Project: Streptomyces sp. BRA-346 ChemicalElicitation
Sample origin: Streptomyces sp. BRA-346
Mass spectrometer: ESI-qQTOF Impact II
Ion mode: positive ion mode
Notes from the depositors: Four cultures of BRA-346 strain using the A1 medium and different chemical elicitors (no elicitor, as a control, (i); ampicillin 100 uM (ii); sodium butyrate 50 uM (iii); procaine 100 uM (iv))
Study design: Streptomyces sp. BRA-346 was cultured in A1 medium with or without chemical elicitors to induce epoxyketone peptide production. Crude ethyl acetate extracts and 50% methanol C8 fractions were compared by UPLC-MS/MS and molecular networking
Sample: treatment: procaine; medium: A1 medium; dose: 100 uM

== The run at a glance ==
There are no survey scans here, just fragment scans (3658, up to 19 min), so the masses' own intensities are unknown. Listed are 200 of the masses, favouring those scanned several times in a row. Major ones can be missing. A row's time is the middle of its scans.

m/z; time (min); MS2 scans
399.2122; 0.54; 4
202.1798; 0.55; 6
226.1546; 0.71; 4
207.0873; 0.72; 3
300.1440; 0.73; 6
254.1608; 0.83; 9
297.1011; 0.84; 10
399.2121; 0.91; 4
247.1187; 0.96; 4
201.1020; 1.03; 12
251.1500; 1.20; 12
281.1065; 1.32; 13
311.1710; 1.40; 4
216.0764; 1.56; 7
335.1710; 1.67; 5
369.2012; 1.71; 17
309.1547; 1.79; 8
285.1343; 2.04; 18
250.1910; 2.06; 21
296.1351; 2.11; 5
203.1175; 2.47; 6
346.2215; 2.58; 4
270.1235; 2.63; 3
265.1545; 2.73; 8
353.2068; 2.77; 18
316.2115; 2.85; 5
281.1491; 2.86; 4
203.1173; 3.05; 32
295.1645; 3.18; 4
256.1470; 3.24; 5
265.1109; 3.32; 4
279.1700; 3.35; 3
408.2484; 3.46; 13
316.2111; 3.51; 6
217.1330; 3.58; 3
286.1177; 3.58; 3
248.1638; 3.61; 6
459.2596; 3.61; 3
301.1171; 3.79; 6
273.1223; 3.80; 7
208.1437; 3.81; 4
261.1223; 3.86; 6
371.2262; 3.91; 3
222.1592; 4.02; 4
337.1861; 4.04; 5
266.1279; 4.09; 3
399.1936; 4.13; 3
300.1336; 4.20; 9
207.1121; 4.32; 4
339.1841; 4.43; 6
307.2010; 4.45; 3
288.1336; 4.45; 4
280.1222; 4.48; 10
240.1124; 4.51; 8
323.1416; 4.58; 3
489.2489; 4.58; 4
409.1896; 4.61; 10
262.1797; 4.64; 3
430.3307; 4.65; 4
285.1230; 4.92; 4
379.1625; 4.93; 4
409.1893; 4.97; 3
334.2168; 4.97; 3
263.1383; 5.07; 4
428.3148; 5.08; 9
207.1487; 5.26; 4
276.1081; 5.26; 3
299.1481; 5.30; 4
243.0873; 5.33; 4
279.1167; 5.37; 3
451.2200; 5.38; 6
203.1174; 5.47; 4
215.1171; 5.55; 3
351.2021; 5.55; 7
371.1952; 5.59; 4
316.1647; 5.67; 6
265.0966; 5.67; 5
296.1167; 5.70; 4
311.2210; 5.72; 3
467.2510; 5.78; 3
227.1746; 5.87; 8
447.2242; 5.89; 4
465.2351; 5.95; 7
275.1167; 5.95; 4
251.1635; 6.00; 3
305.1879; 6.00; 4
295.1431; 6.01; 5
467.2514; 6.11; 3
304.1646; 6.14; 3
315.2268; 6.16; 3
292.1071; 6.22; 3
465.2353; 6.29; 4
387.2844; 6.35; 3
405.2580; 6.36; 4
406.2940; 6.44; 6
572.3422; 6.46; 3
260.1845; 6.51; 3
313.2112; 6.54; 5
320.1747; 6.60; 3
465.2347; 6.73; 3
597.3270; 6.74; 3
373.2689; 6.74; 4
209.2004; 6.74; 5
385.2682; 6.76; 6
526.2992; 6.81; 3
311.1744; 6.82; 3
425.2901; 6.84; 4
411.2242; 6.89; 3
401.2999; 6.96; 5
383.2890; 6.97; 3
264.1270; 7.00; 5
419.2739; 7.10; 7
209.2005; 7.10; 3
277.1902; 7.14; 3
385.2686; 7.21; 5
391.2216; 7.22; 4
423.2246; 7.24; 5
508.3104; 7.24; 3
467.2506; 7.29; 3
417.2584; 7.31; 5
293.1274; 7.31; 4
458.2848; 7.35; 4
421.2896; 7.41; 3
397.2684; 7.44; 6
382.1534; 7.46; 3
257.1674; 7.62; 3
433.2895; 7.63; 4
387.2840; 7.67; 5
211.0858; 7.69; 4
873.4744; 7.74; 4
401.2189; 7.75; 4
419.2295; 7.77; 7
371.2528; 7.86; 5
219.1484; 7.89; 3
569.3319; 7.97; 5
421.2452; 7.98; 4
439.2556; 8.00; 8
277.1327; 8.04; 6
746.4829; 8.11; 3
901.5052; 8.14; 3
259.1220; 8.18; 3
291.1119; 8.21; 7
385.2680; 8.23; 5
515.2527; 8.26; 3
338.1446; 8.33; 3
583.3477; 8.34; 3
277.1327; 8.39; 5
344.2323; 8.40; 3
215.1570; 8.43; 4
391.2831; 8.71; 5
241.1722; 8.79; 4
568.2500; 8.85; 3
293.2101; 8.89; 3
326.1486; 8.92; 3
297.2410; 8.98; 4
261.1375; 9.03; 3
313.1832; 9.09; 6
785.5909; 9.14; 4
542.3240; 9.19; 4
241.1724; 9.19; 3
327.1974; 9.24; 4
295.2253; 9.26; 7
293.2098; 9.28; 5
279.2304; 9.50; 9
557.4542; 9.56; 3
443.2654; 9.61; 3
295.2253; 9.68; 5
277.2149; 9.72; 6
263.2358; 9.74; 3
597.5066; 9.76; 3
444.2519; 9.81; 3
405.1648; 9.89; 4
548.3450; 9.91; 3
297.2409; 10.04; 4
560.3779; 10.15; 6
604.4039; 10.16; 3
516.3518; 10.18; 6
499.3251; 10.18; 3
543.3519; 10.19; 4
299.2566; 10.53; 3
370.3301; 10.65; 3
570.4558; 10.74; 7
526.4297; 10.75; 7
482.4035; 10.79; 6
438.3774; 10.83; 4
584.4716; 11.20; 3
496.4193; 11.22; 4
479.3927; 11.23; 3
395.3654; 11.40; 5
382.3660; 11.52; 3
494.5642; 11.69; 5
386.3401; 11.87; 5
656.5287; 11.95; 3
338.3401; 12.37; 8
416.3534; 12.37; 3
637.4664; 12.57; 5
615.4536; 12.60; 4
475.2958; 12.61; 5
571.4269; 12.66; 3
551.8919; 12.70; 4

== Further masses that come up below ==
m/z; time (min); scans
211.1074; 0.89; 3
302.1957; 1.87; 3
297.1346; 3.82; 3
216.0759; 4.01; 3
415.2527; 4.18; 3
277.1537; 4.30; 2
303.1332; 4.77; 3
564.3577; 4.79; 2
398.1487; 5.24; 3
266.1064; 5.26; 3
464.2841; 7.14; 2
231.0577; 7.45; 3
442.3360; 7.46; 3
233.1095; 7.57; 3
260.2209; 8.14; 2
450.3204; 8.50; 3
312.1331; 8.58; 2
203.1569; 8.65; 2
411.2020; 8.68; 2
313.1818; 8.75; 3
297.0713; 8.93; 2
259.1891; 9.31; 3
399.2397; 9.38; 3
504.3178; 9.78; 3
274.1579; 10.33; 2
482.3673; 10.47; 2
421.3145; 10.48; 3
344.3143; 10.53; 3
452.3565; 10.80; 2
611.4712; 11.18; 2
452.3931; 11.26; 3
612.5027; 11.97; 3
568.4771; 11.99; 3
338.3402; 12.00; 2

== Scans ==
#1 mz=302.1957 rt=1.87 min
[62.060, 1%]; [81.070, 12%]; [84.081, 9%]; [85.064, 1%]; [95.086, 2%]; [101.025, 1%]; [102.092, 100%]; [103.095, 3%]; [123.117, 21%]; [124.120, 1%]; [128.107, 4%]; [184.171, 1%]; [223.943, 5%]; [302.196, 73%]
Tentatively CC1(C)CC(OC(=O)CCC(=O)O)CC(C)(C)N1CCO (C15H27NO5, [M+H]+). Estimated probability 0.66.
Possible structures for C15H27NO5 [M+H]+ (probability):
CC1(C)CC(OC(=O)CCC(=O)O)CC(C)(C)N1CCO 0.66
CC1(C)CC(O)CC(C)(C)N1CCOC(=O)CCC(=O)O 0.05
CCON1C(C)(C)CC(OC(=O)CCC(=O)O)CC1(C)C 0.04
CC(O)N1C(C)(C)CC(OC(=O)CCC(=O)O)CC1(C)C 0.03
other 0.22
Peak formulas, by exact mass:
81.070 = C6H9+
84.081 = C5H10N+
102.092 = C5H12NO+
123.117 = C9H15+
302.196 = C15H28NO5+ (precursor)

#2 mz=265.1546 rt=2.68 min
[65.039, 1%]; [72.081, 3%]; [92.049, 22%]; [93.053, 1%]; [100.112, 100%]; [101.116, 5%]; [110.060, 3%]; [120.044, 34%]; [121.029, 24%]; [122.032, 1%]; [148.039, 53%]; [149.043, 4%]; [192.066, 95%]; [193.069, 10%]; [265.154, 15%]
Tentatively 2-(diethylamino)ethyl 4-formamidobenzoate, CCN(CC)CCOC(=O)c1ccc(NC=O)cc1 (C14H20N2O3, [M+H]+). Estimated probability 0.68.
Possible structures for C14H20N2O3 [M+H]+ (probability):
2-(diethylamino)ethyl 4-formamidobenzoate, CCN(CC)CCOC(=O)c1ccc(NC=O)cc1 0.68
other 0.32
Peak formulas, by exact mass:
92.049 = C6H6N+
100.112 = C6H14N+
120.044 = C7H6NO+
121.029 = C7H5O2+
148.039 = C8H6NO2+
192.066 = C10H10NO3+ loss of C4H11N
265.154 = C14H21N2O3+ (precursor)

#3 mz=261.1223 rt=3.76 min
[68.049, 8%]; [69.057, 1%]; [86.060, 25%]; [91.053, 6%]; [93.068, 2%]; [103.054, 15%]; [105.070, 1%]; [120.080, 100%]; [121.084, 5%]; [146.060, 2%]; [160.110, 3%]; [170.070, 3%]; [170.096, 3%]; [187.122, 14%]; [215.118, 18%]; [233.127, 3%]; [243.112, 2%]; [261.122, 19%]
Tentative: cyclo(-L-Phe-D-6-Hyp) (C14H16N2O3, [M+H]+), O=C1C(Cc2ccccc2)NC(=O)C2(O)CCCN12, or a close isomer. The spectrum does not separate it from cyclo(Phe-4-Hyp) (O=C1NC(Cc2ccccc2)C(=O)N2CC(O)CC12).
Peak formulas, by exact mass:
68.049 = C4H6N+
86.060 = C4H8NO+
91.053 = C7H7+
103.054 = C8H7+
105.070 = C8H9+
120.080 = C8H10N+
146.060 = C9H8NO+
170.096 = C12H12N+ loss of C2H5NO3
187.122 = C12H15N2+ loss of C2H2O3
215.118 = C13H15N2O+ loss of CH2O2
261.122 = C14H17N2O3+ (precursor)

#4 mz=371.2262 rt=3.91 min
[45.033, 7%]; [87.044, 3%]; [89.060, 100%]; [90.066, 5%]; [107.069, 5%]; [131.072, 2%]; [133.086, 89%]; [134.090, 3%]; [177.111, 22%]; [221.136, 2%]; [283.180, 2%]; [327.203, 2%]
Best structure, with high confidence: Octaethylene glycol, OCCOCCOCCOCCOCCOCCOCCOCCO (C16H34O9, [M+H]+). Estimated probability 0.92.
Possible structures for C16H34O9 [M+H]+ (probability):
Octaethylene glycol, OCCOCCOCCOCCOCCOCCOCCOCCO 0.92
other 0.08
Peak formulas, by exact mass:
45.033 = C2H5O+
89.060 = C4H9O2+ from *CCOCCO
107.069 = C4H11O3+ from *OCCOCCO
133.086 = C6H13O3+ from *CCOCCOCCO
177.111 = C8H17O4+ from *CCOCCOCCOCCO

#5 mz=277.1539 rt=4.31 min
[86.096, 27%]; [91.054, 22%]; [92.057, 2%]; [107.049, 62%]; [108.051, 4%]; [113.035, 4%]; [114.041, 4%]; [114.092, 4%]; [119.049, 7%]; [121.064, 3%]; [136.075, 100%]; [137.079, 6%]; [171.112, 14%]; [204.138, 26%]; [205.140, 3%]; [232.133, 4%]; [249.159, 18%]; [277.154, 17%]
Level 2: Cyclo(Tyr-Leu) | C15H20N2O3 | [M+H]+ | CC(C)CC1NC(=O)C(Cc2ccc(O)cc2)NC1=O No standard was run, so an isomer is possible.
Peak formulas, by exact mass:
86.096 = C5H12N+
91.054 = C7H7+
107.049 = C7H7O+
113.035 = C4H5N2O2+
114.092 = C6H12NO+
119.049 = C8H7O+
121.064 = C8H9O+
136.075 = C8H10NO+
171.112 = C8H15N2O2+
204.138 = C13H18NO+ loss of C2H3NO2
232.133 = C14H18NO2+ loss of CH3NO
249.159 = C14H21N2O2+ loss of CO
277.154 = C15H21N2O3+ (precursor)

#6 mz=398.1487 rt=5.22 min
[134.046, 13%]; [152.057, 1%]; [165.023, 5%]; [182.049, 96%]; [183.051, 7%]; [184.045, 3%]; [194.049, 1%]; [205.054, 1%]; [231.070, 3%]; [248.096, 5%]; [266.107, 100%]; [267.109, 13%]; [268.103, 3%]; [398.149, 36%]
Tentatively 2-Methylthioribosyl-trans-zeatin, CSc1nc(NCC=C(C)CO)c2ncn(C3OC(CO)C(O)C3O)c2n1 (C16H23N5O5S, [M+H]+). Estimated probability 0.69.
Possible structures for C16H23N5O5S [M+H]+ (probability):
2-Methylthioribosyl-trans-zeatin, CSc1nc(NCC=C(C)CO)c2ncn(C3OC(CO)C(O)C3O)c2n1 0.69
other 0.31
Peak formulas, by exact mass:
134.046 = C5H4N5+
165.023 = C6H5N4S+
182.049 = C6H8N5S+
266.107 = C11H16N5OS+
398.149 = C16H24N5O5S+ (precursor)

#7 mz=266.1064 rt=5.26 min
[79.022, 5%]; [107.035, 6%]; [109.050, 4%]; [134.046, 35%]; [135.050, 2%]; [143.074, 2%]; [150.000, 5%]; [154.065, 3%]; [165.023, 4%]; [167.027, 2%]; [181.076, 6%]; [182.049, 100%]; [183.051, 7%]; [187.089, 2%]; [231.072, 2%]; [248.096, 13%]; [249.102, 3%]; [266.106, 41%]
[M+H]+ of C11H15N5OS, probably CSc1nc(NCC=C(C)CO)c2[nH]cnc2n1. Estimated probability 0.72.
Possible structures for C11H15N5OS [M+H]+ (probability):
CSc1nc(NCC=C(C)CO)c2[nH]cnc2n1 0.72
other 0.28
Peak formulas, by exact mass:
79.022 = C2H7OS+
107.035 = C4H3N4+
109.050 = C4H5N4+
134.046 = C5H4N5+
150.000 = C7H4NOS+
165.023 = C6H5N4S+ from *c1nc(SC)nc2nc[nH]c12
182.049 = C6H8N5S+ from *Nc1nc(SC)nc2nc[nH]c12
248.096 = C11H14N5S+ loss of H2O
266.106 = C11H16N5OS+ (precursor)

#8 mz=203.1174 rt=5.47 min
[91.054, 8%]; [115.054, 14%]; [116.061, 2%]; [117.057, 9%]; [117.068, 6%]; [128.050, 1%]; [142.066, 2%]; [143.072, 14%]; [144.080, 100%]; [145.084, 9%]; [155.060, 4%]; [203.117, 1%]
Level 2: N-Acetyltryptamine | C12H14N2O | [M+H]+ | CC(=O)NCCc1c[nH]c2ccccc12.
Peak formulas, by exact mass:
91.054 = C7H7+
115.054 = C9H7+ loss of C3H8N2O
128.050 = C9H6N+ loss of C3H9NO
142.066 = C10H8N+ loss of C2H7NO
143.072 = C10H9N+•
144.080 = C10H10N+ from *CCc1c[nH]c2ccccc12
155.060 = C10H7N2+
203.117 = C12H15N2O+ (precursor)

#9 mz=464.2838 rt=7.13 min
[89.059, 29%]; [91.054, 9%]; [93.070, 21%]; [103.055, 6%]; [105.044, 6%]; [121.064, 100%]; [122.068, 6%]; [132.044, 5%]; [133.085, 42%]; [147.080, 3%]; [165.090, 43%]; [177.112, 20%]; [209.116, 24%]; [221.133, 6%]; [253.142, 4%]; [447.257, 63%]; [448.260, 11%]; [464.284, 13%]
Tentatively OCCOCCOCCOCCOCCOCCOCCOCCOc1ccccc1 (C22H38O9, [M+NH4]+). Estimated probability 0.66.
Possible structures for C22H38O9 [M+NH4]+ (probability):
OCCOCCOCCOCCOCCOCCOCCOCCOc1ccccc1 0.66
other 0.34
Peak formulas, by exact mass:
89.059 = C4H9O2+
91.054 = C7H7+
93.070 = C7H9+
103.055 = C8H7+
121.064 = C8H9O+
133.085 = C6H13O3+
165.090 = C10H13O2+
177.112 = C8H17O4+
209.116 = C12H17O3+
221.133 = C17H17+
253.142 = C14H21O4+
447.257 = C22H39O9+ loss of NH3
464.284 = C22H42NO9+ (precursor)

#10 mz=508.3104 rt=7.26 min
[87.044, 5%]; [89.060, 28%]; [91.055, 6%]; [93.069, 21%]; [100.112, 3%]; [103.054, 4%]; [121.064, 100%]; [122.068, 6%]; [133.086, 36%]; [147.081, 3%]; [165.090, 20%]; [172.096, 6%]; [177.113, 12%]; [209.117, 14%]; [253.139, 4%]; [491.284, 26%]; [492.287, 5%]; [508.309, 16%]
[M+NH4]+ of C24H42O10, probably OCCOCCOCCOCCOCCOCCOCCOCCOCCOc1ccccc1. Estimated probability 0.75. Class: Phenol ethers.
Possible structures for C24H42O10 [M+NH4]+ (probability):
OCCOCCOCCOCCOCCOCCOCCOCCOCCOc1ccccc1 0.75
other 0.25
Peak formulas, by exact mass:
87.044 = C4H7O2+
89.060 = C4H9O2+ from *CCOCCO
91.055 = C7H7+
93.069 = C7H9+
103.054 = C8H7+
121.064 = C8H9O+ from *CCOc1ccccc1
133.086 = C6H13O3+ from *CCOCCOCCO
165.090 = C10H13O2+ from *CCOCCOc1ccccc1
172.096 = C8H14NO3+
177.113 = C8H17O4+ from *CCOCCOCCOCCO
209.117 = C12H17O3+ from *CCOCCOCCOc1ccccc1
491.284 = C24H43O10+ loss of NH3
508.309 = C24H46NO10+ (precursor)

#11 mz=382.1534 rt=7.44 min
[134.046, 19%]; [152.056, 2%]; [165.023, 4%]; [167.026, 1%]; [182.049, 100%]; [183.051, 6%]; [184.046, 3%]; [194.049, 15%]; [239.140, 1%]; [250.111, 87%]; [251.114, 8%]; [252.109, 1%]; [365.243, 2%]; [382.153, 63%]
[M+H]+ of C16H23N5O4S, probably CSc1nc(NCC=C(C)C)c2ncn(C3OC(CO)C(O)C3O)c2n1. Estimated probability 0.77.
Possible structures for C16H23N5O4S [M+H]+ (probability):
CSc1nc(NCC=C(C)C)c2ncn(C3OC(CO)C(O)C3O)c2n1 0.77
other 0.23
Peak formulas, by exact mass:
134.046 = C5H4N5+
250.111 = C11H16N5S+ from *n1cnc2c(NCC=C(C)C)nc(SC)nc21
382.153 = C16H24N5O4S+ (precursor)

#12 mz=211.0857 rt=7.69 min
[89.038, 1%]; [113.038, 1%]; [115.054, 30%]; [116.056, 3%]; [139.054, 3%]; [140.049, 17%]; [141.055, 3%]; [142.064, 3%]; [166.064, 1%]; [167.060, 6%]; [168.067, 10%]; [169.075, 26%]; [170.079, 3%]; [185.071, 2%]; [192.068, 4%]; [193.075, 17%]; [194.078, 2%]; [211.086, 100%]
[M+H]+ of C13H10N2O; a weak lead is 1-acetyl beta carboline, CC(=O)c1nccc2c1[nH]c1ccccc12 or something close to it. Estimated probability 0.58.
Possible structures for C13H10N2O [M+H]+ (probability):
1-acetyl beta carboline, CC(=O)c1nccc2c1[nH]c1ccccc12 0.48
1-(1H-perimidin-2-yl)ethanone, CC(=O)C1=Nc2cccc3cccc(c23)N1 0.06
1-(9H-pyrido[3,4-b]indol-4-yl)ethanone, CC(=O)c1cncc2[nH]c3ccccc3c12 0.03
other 0.43
Peak formulas, by exact mass:
115.054 = C9H7+ loss of C4H4N2O
139.054 = C11H7+ loss of C2H4N2O
140.049 = C10H6N+ loss of C3H5NO
142.064 = C10H8N+ loss of C3H3NO
166.064 = C12H8N+ loss of CH3NO
167.060 = C11H7N2+ loss of C2H4O
168.067 = C11H8N2+•
169.075 = C11H9N2+ loss of C2H2O
185.071 = C11H9N2O+ loss of C2H2
192.068 = C13H8N2+•
193.075 = C13H9N2+ loss of H2O
211.086 = C13H11N2O+ (precursor)

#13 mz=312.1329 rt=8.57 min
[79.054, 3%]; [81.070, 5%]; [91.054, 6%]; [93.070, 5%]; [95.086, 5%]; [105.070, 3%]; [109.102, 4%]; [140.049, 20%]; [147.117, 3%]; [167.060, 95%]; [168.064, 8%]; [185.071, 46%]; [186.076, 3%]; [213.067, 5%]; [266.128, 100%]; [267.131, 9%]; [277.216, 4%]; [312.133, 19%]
Tentatively CC(C)C(NC(=O)c1cc2c(cn1)[nH]c1ccccc12)C(=O)O (C17H17N3O3, [M+H]+). Estimated probability 0.55.
Possible structures for C17H17N3O3 [M+H]+ (probability):
CC(C)C(NC(=O)c1cc2c(cn1)[nH]c1ccccc12)C(=O)O 0.55
CC(C)C(NC(=O)c1nccc2c1[nH]c1ccccc12)C(=O)O (in silico) 0.05
other 0.40
Peak formulas, by exact mass:
81.070 = C6H9+
91.054 = C7H7+
93.070 = C7H9+
95.086 = C7H11+
140.049 = C10H6N+
167.060 = C11H7N2+
185.071 = C11H9N2O+
266.128 = C16H16N3O+ loss of CH2O2
312.133 = C17H18N3O3+ (precursor)

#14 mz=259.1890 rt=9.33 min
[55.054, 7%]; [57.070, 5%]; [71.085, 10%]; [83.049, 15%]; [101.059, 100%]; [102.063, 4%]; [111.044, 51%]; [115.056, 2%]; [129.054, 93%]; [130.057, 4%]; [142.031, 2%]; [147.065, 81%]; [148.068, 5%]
Likely Mono(2-ethylhexyl) adipate, CCCCC(CC)COC(=O)CCCCC(=O)O or a close isomer (C14H26O4, [M+H]+). Estimated probability 0.83.
Possible structures for C14H26O4 [M+H]+ (probability):
Mono(2-ethylhexyl) adipate, CCCCC(CC)COC(=O)CCCCC(=O)O 0.40
Diisobutyl adipate, CC(C)COC(=O)CCCCC(=O)OCC(C)C 0.04
other 0.56
Peak formulas, by exact mass:
55.054 = C4H7+
57.070 = C4H9+
71.085 = C5H11+
83.049 = C5H7O+
101.059 = C5H9O2+
111.044 = C6H7O2+
129.054 = C6H9O3+
147.065 = C6H11O4+

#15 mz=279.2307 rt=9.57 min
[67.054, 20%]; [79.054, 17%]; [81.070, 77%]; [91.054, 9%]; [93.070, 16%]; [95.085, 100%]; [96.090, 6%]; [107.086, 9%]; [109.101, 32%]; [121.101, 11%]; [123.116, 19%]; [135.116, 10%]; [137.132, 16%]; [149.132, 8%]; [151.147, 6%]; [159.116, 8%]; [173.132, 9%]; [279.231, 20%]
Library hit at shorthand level: FA 18:3 | C18H30O2 | [M+H]+.
Peak formulas, by exact mass:
67.054 = C5H7+
79.054 = C6H7+
81.070 = C6H9+
91.054 = C7H7+
93.070 = C7H9+
95.085 = C7H11+
107.086 = C8H11+
109.101 = C8H13+
121.101 = C9H13+
123.116 = C9H15+
135.116 = C10H15+
137.132 = C10H17+
149.132 = C11H17+
151.147 = C11H19+
279.231 = C18H31O2+ (precursor)

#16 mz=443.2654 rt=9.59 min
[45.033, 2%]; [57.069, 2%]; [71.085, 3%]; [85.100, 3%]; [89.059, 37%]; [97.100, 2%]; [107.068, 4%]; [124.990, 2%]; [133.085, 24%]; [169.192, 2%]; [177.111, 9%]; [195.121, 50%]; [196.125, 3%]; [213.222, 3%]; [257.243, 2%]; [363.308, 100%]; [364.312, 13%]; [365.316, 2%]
Likely CCCCCCCCCCCCOCCOCCOCCOCCOS(=O)(=O)O or a close isomer (C20H42O8S, [M+H]+). Estimated probability 0.72.
Peak formulas, by exact mass:
89.059 = C4H9O2+
133.085 = C6H13O3+
177.111 = C8H17O4+
195.121 = C8H19O5+
363.308 = C20H43O5+ loss of SO3

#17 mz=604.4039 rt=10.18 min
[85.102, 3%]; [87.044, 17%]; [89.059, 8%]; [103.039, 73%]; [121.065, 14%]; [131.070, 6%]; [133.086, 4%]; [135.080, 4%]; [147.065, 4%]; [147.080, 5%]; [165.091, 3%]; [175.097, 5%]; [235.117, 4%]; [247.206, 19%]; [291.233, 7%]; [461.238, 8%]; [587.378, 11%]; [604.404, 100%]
[M+NH4]+ of C31H54O10; a weak lead is CCCCCCCCCc1ccc(OCCOCCOCCOCCOCCOCCOCCOCC(=O)O)cc1 or something close to it. Estimated probability 0.52. Class: Phenol ethers.
Possible structures for C31H54O10 [M+NH4]+ (probability):
CCCCCCCCCc1ccc(OCCOCCOCCOCCOCCOCCOCCOCC(=O)O)cc1 0.39
CCC(C)CCC(CC)c1ccc(OCCOCCOCCOCCOCCOCCOCCOCC(=O)O)cc1 0.05
CCCCCCC(C)(C)c1ccc(OCCOCCOCCOCCOCCOCCOCCOCC(=O)O)cc1 (in silico) 0.03
other 0.53
Peak formulas, by exact mass:
85.102 = C6H13+
87.044 = C4H7O2+
89.059 = C4H9O2+
103.039 = C4H7O3+
121.065 = C8H9O+
131.070 = C6H11O3+
133.086 = C6H13O3+
135.080 = C9H11O+
147.065 = C6H11O4+
147.080 = C10H11O+
165.091 = C10H13O2+
175.097 = C8H15O4+
235.117 = C10H19O6+
247.206 = C17H27O+
291.233 = C19H31O2+
461.238 = C22H37O10+
587.378 = C31H55O10+ loss of NH3
604.404 = C31H58NO10+ (precursor)

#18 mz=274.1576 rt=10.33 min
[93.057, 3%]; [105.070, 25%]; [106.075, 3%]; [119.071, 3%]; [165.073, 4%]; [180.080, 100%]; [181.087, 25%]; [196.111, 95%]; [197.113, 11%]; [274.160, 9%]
Tentatively N-phenyl-2-(1-phenylethyl)aniline, CC(c1ccccc1)c1ccccc1Nc1ccccc1 (C20H19N, [M+H]+). Estimated probability 0.68.
Possible structures for C20H19N [M+H]+ (probability):
N-phenyl-2-(1-phenylethyl)aniline, CC(c1ccccc1)c1ccccc1Nc1ccccc1 0.68
other 0.32
Peak formulas, by exact mass:
105.070 = C8H9+
180.080 = C13H10N+ loss of C7H10
181.087 = C13H11N+•
196.111 = C14H14N+ loss of C6H6
274.160 = C20H20N+ (precursor)

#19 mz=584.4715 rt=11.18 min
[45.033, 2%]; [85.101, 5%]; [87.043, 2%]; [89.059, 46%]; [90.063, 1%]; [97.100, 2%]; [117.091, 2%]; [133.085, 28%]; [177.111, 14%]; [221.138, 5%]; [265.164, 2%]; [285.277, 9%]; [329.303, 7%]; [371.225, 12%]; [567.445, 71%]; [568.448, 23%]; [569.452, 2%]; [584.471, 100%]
[M+NH4]+ of C30H62O9; a weak lead is CCCCCCCCCCCCCCOCCOCCOCCOCCOCCOCCOCCOCCO or something close to it. Estimated probability 0.51.
Peak formulas, by exact mass:
85.101 = C6H13+
89.059 = C4H9O2+
133.085 = C6H13O3+
177.111 = C8H17O4+
221.138 = C10H21O5+
285.277 = C18H37O2+
371.225 = C16H35O9+
567.445 = C30H63O9+ loss of NH3
584.471 = C30H66NO9+ (precursor)

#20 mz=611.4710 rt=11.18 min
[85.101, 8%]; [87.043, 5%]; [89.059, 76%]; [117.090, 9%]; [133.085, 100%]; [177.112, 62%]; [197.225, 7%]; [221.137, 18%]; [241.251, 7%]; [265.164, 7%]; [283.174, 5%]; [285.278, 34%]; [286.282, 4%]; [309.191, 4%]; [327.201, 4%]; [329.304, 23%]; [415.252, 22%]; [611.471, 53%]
Likely CCCCCCCCCCCCCCOCCOCCOCCOCCOCCOCCOCCOCCOCCO or a close isomer (C32H66O10, [M+H]+). Estimated probability 0.72.
Peak formulas, by exact mass:
85.101 = C6H13+
87.043 = C4H7O2+
89.059 = C4H9O2+
117.090 = C6H13O2+
133.085 = C6H13O3+
177.112 = C8H17O4+
197.225 = C14H29+
221.137 = C10H21O5+
241.251 = C16H33O+
265.164 = C12H25O6+
283.174 = C12H27O7+
285.278 = C18H37O2+
309.191 = C14H29O7+
329.304 = C20H41O3+
415.252 = C18H39O10+
611.471 = C32H67O10+ (precursor)

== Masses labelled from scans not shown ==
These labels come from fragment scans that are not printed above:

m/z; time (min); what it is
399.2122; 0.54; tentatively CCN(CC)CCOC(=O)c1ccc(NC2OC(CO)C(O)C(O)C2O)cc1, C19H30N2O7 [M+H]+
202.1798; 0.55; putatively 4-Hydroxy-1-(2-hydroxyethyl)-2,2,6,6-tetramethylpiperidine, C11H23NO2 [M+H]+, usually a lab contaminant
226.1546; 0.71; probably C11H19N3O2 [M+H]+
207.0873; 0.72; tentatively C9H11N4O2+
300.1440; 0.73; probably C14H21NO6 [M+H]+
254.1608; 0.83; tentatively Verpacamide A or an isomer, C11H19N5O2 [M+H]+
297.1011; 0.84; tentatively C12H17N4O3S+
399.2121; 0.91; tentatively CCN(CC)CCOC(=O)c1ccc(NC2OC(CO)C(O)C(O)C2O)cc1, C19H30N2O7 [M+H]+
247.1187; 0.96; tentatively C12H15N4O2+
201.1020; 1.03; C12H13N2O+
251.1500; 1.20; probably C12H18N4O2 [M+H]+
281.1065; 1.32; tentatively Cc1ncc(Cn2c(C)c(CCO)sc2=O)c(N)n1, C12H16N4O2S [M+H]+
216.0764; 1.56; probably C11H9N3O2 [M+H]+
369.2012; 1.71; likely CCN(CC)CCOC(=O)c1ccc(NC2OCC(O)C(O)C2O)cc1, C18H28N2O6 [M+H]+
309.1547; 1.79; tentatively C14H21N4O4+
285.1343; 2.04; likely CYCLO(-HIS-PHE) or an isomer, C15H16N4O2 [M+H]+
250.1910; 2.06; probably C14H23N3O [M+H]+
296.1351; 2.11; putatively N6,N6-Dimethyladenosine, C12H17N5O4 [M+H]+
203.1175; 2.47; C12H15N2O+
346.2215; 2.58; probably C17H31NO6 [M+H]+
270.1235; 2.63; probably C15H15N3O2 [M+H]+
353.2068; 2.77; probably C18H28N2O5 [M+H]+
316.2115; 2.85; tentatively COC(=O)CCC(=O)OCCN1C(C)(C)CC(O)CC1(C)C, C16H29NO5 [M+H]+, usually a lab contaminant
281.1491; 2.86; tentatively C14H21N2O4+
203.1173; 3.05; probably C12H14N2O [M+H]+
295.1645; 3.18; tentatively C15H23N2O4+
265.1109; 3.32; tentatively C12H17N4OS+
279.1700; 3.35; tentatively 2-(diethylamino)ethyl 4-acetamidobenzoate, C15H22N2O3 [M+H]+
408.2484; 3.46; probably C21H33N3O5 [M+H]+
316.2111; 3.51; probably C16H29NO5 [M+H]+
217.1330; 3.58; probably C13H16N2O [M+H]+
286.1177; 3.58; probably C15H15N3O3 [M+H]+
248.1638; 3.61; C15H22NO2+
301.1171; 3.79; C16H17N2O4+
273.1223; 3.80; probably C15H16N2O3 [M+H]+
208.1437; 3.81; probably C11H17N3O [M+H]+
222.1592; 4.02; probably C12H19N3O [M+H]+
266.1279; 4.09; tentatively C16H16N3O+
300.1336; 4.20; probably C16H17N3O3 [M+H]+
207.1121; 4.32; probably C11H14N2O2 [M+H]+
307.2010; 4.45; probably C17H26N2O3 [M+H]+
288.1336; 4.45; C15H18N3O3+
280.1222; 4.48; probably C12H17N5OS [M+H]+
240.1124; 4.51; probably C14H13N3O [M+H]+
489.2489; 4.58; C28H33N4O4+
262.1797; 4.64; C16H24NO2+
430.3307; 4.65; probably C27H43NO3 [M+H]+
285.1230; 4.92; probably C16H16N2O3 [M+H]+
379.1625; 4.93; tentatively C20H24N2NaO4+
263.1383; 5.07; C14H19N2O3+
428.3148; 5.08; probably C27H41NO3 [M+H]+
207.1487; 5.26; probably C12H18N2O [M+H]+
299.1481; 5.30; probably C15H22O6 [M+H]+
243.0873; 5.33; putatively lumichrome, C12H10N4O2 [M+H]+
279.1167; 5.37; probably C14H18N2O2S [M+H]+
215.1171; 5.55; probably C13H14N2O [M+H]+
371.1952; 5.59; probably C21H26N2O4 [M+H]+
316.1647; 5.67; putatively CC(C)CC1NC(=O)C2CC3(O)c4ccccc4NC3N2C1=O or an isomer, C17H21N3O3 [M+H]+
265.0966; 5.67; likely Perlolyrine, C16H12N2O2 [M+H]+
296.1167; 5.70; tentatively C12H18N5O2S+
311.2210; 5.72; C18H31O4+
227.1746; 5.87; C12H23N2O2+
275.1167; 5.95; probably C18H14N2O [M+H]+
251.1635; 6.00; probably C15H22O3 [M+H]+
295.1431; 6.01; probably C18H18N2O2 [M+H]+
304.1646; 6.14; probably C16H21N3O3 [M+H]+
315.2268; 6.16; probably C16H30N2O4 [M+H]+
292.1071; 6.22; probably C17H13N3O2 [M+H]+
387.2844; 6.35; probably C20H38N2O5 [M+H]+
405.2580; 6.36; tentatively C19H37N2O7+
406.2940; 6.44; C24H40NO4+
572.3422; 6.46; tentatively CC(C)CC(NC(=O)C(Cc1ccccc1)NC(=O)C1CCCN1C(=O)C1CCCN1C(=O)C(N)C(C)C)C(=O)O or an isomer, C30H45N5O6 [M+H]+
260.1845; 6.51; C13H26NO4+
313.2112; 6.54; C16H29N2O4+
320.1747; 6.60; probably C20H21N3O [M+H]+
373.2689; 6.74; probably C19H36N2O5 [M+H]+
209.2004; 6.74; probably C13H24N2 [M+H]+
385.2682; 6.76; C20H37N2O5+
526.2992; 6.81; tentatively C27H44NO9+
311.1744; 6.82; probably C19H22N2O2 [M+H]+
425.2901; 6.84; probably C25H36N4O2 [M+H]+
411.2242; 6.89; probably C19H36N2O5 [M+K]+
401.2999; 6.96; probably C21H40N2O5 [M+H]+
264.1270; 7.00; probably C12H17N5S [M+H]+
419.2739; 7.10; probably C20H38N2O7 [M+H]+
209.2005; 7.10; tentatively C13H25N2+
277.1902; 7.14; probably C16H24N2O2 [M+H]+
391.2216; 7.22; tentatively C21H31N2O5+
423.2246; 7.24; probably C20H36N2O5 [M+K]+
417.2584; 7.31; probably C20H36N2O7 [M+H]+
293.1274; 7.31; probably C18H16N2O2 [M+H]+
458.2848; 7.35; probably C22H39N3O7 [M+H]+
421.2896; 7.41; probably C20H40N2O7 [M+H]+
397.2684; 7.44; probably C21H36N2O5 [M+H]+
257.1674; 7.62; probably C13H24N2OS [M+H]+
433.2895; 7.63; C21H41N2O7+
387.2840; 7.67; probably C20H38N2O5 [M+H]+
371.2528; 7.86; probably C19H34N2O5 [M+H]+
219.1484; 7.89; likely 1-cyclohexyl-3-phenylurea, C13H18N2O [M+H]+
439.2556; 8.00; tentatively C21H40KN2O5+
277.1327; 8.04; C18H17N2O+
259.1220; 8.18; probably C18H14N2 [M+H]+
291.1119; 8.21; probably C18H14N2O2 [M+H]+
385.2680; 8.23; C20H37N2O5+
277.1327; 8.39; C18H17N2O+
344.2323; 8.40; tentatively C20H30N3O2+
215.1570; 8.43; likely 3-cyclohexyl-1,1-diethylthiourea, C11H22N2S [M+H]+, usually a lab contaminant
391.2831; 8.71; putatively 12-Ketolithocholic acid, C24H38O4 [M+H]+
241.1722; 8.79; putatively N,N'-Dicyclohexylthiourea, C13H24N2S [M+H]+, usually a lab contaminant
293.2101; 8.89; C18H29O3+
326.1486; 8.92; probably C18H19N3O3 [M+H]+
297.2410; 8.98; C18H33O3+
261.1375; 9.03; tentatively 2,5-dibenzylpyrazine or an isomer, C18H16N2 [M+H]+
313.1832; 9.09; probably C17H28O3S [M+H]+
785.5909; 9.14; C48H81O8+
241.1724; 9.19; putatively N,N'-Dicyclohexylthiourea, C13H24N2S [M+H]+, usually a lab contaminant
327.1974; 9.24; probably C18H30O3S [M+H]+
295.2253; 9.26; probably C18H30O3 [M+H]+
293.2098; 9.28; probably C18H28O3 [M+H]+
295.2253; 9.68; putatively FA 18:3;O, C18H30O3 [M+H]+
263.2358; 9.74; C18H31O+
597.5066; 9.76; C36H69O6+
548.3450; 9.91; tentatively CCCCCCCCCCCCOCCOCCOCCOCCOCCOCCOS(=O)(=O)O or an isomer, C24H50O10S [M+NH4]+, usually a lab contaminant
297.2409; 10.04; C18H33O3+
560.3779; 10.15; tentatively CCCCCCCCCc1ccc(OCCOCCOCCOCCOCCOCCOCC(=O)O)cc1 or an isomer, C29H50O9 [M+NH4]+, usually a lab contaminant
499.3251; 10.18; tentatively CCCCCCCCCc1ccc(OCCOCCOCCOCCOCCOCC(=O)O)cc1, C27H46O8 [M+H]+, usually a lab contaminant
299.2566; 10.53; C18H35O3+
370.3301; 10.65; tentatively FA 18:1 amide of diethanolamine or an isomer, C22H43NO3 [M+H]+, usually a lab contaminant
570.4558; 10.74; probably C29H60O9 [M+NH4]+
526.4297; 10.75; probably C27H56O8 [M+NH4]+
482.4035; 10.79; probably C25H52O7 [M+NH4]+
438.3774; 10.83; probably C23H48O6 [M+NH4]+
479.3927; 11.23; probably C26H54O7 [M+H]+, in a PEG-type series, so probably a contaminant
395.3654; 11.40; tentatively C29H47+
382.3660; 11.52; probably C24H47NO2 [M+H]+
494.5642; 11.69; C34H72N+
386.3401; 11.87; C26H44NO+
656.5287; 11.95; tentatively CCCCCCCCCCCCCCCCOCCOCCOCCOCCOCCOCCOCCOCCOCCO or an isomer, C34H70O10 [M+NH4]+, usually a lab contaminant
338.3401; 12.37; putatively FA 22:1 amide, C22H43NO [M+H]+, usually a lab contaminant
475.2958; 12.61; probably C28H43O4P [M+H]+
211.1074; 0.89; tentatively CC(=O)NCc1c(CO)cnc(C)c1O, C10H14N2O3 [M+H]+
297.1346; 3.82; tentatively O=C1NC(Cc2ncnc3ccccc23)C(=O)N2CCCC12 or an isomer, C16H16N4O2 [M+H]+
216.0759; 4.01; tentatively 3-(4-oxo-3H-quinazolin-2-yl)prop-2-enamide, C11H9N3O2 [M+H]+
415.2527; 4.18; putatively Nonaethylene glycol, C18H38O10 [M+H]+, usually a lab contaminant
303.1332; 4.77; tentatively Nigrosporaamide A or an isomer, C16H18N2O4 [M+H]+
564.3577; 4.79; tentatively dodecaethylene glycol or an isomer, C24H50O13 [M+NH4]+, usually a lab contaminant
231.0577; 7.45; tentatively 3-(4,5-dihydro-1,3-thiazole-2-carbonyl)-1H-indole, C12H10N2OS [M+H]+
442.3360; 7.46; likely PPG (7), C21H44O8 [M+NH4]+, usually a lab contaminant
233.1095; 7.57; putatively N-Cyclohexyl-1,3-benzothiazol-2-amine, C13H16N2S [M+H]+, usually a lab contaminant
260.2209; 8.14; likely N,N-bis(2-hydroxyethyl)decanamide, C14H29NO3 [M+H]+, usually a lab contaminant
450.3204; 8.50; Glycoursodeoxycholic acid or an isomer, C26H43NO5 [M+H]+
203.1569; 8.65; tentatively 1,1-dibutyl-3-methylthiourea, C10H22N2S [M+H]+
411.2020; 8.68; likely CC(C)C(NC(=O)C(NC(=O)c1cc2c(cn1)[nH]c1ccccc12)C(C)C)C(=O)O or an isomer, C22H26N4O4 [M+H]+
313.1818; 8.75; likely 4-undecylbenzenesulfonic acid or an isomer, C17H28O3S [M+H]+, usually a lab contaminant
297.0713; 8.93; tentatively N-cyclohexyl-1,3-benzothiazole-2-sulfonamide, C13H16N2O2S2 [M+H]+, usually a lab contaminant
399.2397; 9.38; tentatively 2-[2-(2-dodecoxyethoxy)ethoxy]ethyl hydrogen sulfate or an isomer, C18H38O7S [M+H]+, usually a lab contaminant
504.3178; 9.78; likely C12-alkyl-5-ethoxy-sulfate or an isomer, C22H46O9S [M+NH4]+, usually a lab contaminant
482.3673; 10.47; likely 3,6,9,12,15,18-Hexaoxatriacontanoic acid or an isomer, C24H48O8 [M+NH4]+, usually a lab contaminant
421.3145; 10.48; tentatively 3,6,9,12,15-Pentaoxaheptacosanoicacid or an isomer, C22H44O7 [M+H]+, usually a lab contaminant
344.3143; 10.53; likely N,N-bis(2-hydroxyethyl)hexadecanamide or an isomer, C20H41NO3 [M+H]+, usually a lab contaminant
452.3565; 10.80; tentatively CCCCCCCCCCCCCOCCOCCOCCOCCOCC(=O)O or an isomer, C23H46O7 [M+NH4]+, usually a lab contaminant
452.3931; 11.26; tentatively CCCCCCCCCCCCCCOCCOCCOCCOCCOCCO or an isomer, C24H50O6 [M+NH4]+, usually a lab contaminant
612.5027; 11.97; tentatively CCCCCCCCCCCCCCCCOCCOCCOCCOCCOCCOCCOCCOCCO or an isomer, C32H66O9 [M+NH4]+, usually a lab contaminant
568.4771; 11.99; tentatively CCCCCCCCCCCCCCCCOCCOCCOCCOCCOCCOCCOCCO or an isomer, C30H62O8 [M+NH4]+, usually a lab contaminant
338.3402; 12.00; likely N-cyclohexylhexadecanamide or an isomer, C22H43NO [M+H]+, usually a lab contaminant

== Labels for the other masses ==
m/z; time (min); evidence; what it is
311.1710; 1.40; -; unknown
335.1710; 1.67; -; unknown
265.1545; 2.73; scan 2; tentatively 2-(diethylamino)ethyl 4-formamidobenzoate, C14H20N2O3 [M+H]+
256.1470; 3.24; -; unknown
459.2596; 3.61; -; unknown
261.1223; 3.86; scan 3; tentatively cyclo(-L-Phe-D-6-Hyp) or an isomer, C14H16N2O3 [M+H]+
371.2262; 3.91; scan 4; Octaethylene glycol, C16H34O9 [M+H]+, usually a lab contaminant
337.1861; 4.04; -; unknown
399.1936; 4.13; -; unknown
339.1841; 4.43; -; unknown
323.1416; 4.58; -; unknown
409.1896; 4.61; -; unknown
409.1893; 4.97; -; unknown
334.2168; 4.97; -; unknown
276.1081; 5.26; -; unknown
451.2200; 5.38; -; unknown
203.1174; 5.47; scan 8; putatively N-Acetyltryptamine, C12H14N2O [M+H]+
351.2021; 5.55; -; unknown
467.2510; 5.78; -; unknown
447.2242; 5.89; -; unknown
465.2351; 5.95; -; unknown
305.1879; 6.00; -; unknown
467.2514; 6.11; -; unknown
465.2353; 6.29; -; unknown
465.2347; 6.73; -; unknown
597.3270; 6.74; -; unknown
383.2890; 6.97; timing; probably [M+H-H2O]+ of the molecule that gives 401.2999 (C21H40N2O5)
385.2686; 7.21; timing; probably [M+H]+ of the molecule that gives 423.2246 (C20H36N2O5)
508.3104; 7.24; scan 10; likely OCCOCCOCCOCCOCCOCCOCCOCCOCCOc1ccccc1, C24H42O10 [M+NH4]+, usually a lab contaminant
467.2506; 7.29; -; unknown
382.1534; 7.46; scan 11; likely CSc1nc(NCC=C(C)C)c2ncn(C3OC(CO)C(O)C3O)c2n1, C16H23N5O4S [M+H]+
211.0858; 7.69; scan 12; tentatively 1-acetyl beta carboline or an isomer, C13H10N2O [M+H]+
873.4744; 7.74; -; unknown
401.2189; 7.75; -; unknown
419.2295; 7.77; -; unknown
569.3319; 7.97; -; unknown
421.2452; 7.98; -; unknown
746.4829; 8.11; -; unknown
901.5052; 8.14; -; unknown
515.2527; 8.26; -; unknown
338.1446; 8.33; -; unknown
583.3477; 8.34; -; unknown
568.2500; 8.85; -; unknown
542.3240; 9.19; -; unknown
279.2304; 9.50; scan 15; putatively FA 18:3, C18H30O2 [M+H]+
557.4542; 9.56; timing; probably [2M+H]+ of the molecule that gives 279.2304 (putatively FA 18:3)
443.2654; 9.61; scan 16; likely CCCCCCCCCCCCOCCOCCOCCOCCOS(=O)(=O)O or an isomer, C20H42O8S [M+H]+, usually a lab contaminant
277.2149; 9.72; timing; probably [M+H-H2O]+ of the molecule that gives 295.2253 (putatively FA 18:3;O)
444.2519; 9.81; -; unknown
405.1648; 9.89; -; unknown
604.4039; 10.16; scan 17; tentatively CCCCCCCCCc1ccc(OCCOCCOCCOCCOCCOCCOCCOCC(=O)O)cc1 or an isomer, C31H54O10 [M+NH4]+, usually a lab contaminant
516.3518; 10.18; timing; probably [M+NH4]+ of the molecule that gives 499.3251 (tentatively CCCCCCCCCc1ccc(OCCOCCOCCOCCOCCOCC(=O)O)cc1), usually a lab contaminant
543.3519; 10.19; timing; probably [M+H]+ of the molecule that gives 560.3779 (C29H50O9), usually a lab contaminant
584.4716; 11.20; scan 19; tentatively CCCCCCCCCCCCCCOCCOCCOCCOCCOCCOCCOCCOCCO or an isomer, C30H62O9 [M+NH4]+, usually a lab contaminant
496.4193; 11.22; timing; probably [M+NH4]+ of the molecule that gives 479.3927 (C26H54O7), in a PEG-type series, so probably a contaminant
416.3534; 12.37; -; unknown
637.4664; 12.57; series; likely an ethoxylated polymer, one of a series with steps of C2H4O
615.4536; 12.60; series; likely an ethoxylated polymer, one of a series with steps of C2H4O
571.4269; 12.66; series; likely an ethoxylated polymer, one of a series with steps of C2H4O
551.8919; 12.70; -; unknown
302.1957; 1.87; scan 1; tentatively CC1(C)CC(OC(=O)CCC(=O)O)CC(C)(C)N1CCO, C15H27NO5 [M+H]+, usually a lab contaminant
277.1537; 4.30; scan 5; putatively Cyclo(Tyr-Leu) or an isomer, C15H20N2O3 [M+H]+
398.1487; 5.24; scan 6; tentatively 2-Methylthioribosyl-trans-zeatin, C16H23N5O5S [M+H]+
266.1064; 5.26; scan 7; likely CSc1nc(NCC=C(C)CO)c2[nH]cnc2n1, C11H15N5OS [M+H]+
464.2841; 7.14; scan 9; tentatively OCCOCCOCCOCCOCCOCCOCCOCCOc1ccccc1, C22H38O9 [M+NH4]+, usually a lab contaminant
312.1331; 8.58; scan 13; tentatively CC(C)C(NC(=O)c1cc2c(cn1)[nH]c1ccccc12)C(=O)O, C17H17N3O3 [M+H]+
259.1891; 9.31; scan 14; likely Mono(2-ethylhexyl) adipate or an isomer, C14H26O4 [M+H]+, usually a lab contaminant
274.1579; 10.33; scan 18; tentatively N-phenyl-2-(1-phenylethyl)aniline, C20H19N [M+H]+, usually a lab contaminant
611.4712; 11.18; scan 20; likely CCCCCCCCCCCCCCOCCOCCOCCOCCOCCOCCOCCOCCOCCO or an isomer, C32H66O10 [M+H]+, usually a lab contaminant

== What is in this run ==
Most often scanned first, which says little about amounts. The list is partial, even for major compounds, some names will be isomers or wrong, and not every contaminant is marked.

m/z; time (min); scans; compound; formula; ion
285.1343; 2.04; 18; likely CYCLO(-HIS-PHE) or an isomer; C15H16N4O2; [M+H]+
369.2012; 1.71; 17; likely CCN(CC)CCOC(=O)c1ccc(NC2OCC(O)C(O)C2O)cc1; C18H28N2O6; [M+H]+
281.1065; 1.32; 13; tentatively Cc1ncc(Cn2c(C)c(CCO)sc2=O)c(N)n1; C12H16N4O2S; [M+H]+
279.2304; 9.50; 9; putatively FA 18:3; C18H30O2; [M+H]+
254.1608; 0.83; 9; tentatively Verpacamide A or an isomer; C11H19N5O2; [M+H]+
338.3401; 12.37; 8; putatively FA 22:1 amide, usually a lab contaminant; C22H43NO; [M+H]+
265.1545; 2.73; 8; tentatively 2-(diethylamino)ethyl 4-formamidobenzoate; C14H20N2O3; [M+H]+
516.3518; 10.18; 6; tentatively CCCCCCCCCc1ccc(OCCOCCOCCOCCOCCOCC(=O)O)cc1, usually a lab contaminant; C27H46O8; probably [M+NH4]+
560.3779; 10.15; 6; tentatively CCCCCCCCCc1ccc(OCCOCCOCCOCCOCCOCCOCC(=O)O)cc1 or an isomer, usually a lab contaminant; C29H50O9; [M+NH4]+
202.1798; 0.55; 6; putatively 4-Hydroxy-1-(2-hydroxyethyl)-2,2,6,6-tetramethylpiperidine, usually a lab contaminant; C11H23NO2; [M+H]+
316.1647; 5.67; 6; putatively CC(C)CC1NC(=O)C2CC3(O)c4ccccc4NC3N2C1=O or an isomer; C17H21N3O3; [M+H]+
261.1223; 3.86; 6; tentatively cyclo(-L-Phe-D-6-Hyp) or an isomer; C14H16N2O3; [M+H]+
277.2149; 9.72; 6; putatively FA 18:3;O; C18H30O3; probably [M+H-H2O]+
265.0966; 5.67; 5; likely Perlolyrine; C16H12N2O2; [M+H]+
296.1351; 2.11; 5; putatively N6,N6-Dimethyladenosine; C12H17N5O4; [M+H]+
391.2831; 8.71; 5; putatively 12-Ketolithocholic acid; C24H38O4; [M+H]+
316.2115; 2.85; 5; tentatively COC(=O)CCC(=O)OCCN1C(C)(C)CC(O)CC1(C)C, usually a lab contaminant; C16H29NO5; [M+H]+
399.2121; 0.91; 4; tentatively CCN(CC)CCOC(=O)c1ccc(NC2OC(CO)C(O)C(O)C2O)cc1; C19H30N2O7; [M+H]+
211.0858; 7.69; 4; tentatively 1-acetyl beta carboline or an isomer; C13H10N2O; [M+H]+
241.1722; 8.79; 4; putatively N,N'-Dicyclohexylthiourea, usually a lab contaminant; C13H24N2S; [M+H]+
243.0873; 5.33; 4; putatively lumichrome; C12H10N4O2; [M+H]+
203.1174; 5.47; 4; putatively N-Acetyltryptamine; C12H14N2O; [M+H]+
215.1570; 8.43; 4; likely 3-cyclohexyl-1,1-diethylthiourea, usually a lab contaminant; C11H22N2S; [M+H]+
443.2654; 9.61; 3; likely CCCCCCCCCCCCOCCOCCOCCOCCOS(=O)(=O)O or an isomer, usually a lab contaminant; C20H42O8S; [M+H]+
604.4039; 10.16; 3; tentatively CCCCCCCCCc1ccc(OCCOCCOCCOCCOCCOCCOCCOCC(=O)O)cc1 or an isomer, usually a lab contaminant; C31H54O10; [M+NH4]+
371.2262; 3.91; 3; Octaethylene glycol, usually a lab contaminant; C16H34O9; [M+H]+
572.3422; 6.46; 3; tentatively CC(C)CC(NC(=O)C(Cc1ccccc1)NC(=O)C1CCCN1C(=O)C1CCCN1C(=O)C(N)C(C)C)C(=O)O or an isomer; C30H45N5O6; [M+H]+
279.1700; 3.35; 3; tentatively 2-(diethylamino)ethyl 4-acetamidobenzoate; C15H22N2O3; [M+H]+
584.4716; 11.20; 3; tentatively CCCCCCCCCCCCCCOCCOCCOCCOCCOCCOCCOCCOCCO or an isomer, usually a lab contaminant; C30H62O9; [M+NH4]+
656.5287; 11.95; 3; tentatively CCCCCCCCCCCCCCCCOCCOCCOCCOCCOCCOCCOCCOCCOCCO or an isomer, usually a lab contaminant; C34H70O10; [M+NH4]+
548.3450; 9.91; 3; tentatively CCCCCCCCCCCCOCCOCCOCCOCCOCCOCCOS(=O)(=O)O or an isomer, usually a lab contaminant; C24H50O10S; [M+NH4]+
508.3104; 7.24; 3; likely OCCOCCOCCOCCOCCOCCOCCOCCOCCOc1ccccc1, usually a lab contaminant; C24H42O10; [M+NH4]+
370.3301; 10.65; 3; tentatively FA 18:1 amide of diethanolamine or an isomer, usually a lab contaminant; C22H43NO3; [M+H]+
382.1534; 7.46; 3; likely CSc1nc(NCC=C(C)C)c2ncn(C3OC(CO)C(O)C3O)c2n1; C16H23N5O4S; [M+H]+
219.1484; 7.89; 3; likely 1-cyclohexyl-3-phenylurea; C13H18N2O; [M+H]+
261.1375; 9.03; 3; tentatively 2,5-dibenzylpyrazine or an isomer; C18H16N2; [M+H]+
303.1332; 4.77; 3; tentatively Nigrosporaamide A or an isomer; C16H18N2O4; [M+H]+
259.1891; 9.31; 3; likely Mono(2-ethylhexyl) adipate or an isomer, usually a lab contaminant; C14H26O4; [M+H]+
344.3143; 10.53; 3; likely N,N-bis(2-hydroxyethyl)hexadecanamide or an isomer, usually a lab contaminant; C20H41NO3; [M+H]+
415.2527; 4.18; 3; putatively Nonaethylene glycol, usually a lab contaminant; C18H38O10; [M+H]+
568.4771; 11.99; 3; tentatively CCCCCCCCCCCCCCCCOCCOCCOCCOCCOCCOCCOCCO or an isomer, usually a lab contaminant; C30H62O8; [M+NH4]+
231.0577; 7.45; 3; tentatively 3-(4,5-dihydro-1,3-thiazole-2-carbonyl)-1H-indole; C12H10N2OS; [M+H]+
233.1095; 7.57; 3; putatively N-Cyclohexyl-1,3-benzothiazol-2-amine, usually a lab contaminant; C13H16N2S; [M+H]+
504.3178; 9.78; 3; likely C12-alkyl-5-ethoxy-sulfate or an isomer, usually a lab contaminant; C22H46O9S; [M+NH4]+
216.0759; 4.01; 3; tentatively 3-(4-oxo-3H-quinazolin-2-yl)prop-2-enamide; C11H9N3O2; [M+H]+
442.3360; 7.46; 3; likely PPG (7), usually a lab contaminant; C21H44O8; [M+NH4]+
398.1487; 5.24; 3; tentatively 2-Methylthioribosyl-trans-zeatin; C16H23N5O5S; [M+H]+
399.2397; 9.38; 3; tentatively 2-[2-(2-dodecoxyethoxy)ethoxy]ethyl hydrogen sulfate or an isomer, usually a lab contaminant; C18H38O7S; [M+H]+
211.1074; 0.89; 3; tentatively CC(=O)NCc1c(CO)cnc(C)c1O; C10H14N2O3; [M+H]+
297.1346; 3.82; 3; tentatively O=C1NC(Cc2ncnc3ccccc23)C(=O)N2CCCC12 or an isomer; C16H16N4O2; [M+H]+
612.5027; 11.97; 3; tentatively CCCCCCCCCCCCCCCCOCCOCCOCCOCCOCCOCCOCCOCCO or an isomer, usually a lab contaminant; C32H66O9; [M+NH4]+
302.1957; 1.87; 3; tentatively CC1(C)CC(OC(=O)CCC(=O)O)CC(C)(C)N1CCO, usually a lab contaminant; C15H27NO5; [M+H]+
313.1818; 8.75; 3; likely 4-undecylbenzenesulfonic acid or an isomer, usually a lab contaminant; C17H28O3S; [M+H]+
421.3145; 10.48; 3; tentatively 3,6,9,12,15-Pentaoxaheptacosanoicacid or an isomer, usually a lab contaminant; C22H44O7; [M+H]+
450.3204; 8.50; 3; Glycoursodeoxycholic acid or an isomer; C26H43NO5; [M+H]+
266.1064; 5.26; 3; likely CSc1nc(NCC=C(C)CO)c2[nH]cnc2n1; C11H15N5OS; [M+H]+
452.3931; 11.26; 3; tentatively CCCCCCCCCCCCCCOCCOCCOCCOCCOCCO or an isomer, usually a lab contaminant; C24H50O6; [M+NH4]+
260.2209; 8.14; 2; likely N,N-bis(2-hydroxyethyl)decanamide, usually a lab contaminant; C14H29NO3; [M+H]+
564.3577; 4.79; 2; tentatively dodecaethylene glycol or an isomer, usually a lab contaminant; C24H50O13; [M+NH4]+
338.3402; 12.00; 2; likely N-cyclohexylhexadecanamide or an isomer, usually a lab contaminant; C22H43NO; [M+H]+
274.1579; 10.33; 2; tentatively N-phenyl-2-(1-phenylethyl)aniline, usually a lab contaminant; C20H19N; [M+H]+
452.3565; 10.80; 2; tentatively CCCCCCCCCCCCCOCCOCCOCCOCCOCC(=O)O or an isomer, usually a lab contaminant; C23H46O7; [M+NH4]+
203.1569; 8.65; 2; tentatively 1,1-dibutyl-3-methylthiourea; C10H22N2S; [M+H]+
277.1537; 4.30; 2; putatively Cyclo(Tyr-Leu) or an isomer; C15H20N2O3; [M+H]+
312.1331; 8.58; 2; tentatively CC(C)C(NC(=O)c1cc2c(cn1)[nH]c1ccccc12)C(=O)O; C17H17N3O3; [M+H]+
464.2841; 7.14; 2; tentatively OCCOCCOCCOCCOCCOCCOCCOCCOc1ccccc1, usually a lab contaminant; C22H38O9; [M+NH4]+
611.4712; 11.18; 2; likely CCCCCCCCCCCCCCOCCOCCOCCOCCOCCOCCOCCOCCOCCO or an isomer, usually a lab contaminant; C32H66O10; [M+H]+
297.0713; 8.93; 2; tentatively N-cyclohexyl-1,3-benzothiazole-2-sulfonamide, usually a lab contaminant; C13H16N2O2S2; [M+H]+
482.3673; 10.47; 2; likely 3,6,9,12,15,18-Hexaoxatriacontanoic acid or an isomer, usually a lab contaminant; C24H48O8; [M+NH4]+
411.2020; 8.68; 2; likely CC(C)C(NC(=O)C(NC(=O)c1cc2c(cn1)[nH]c1ccccc12)C(C)C)C(=O)O or an isomer; C22H26N4O4; [M+H]+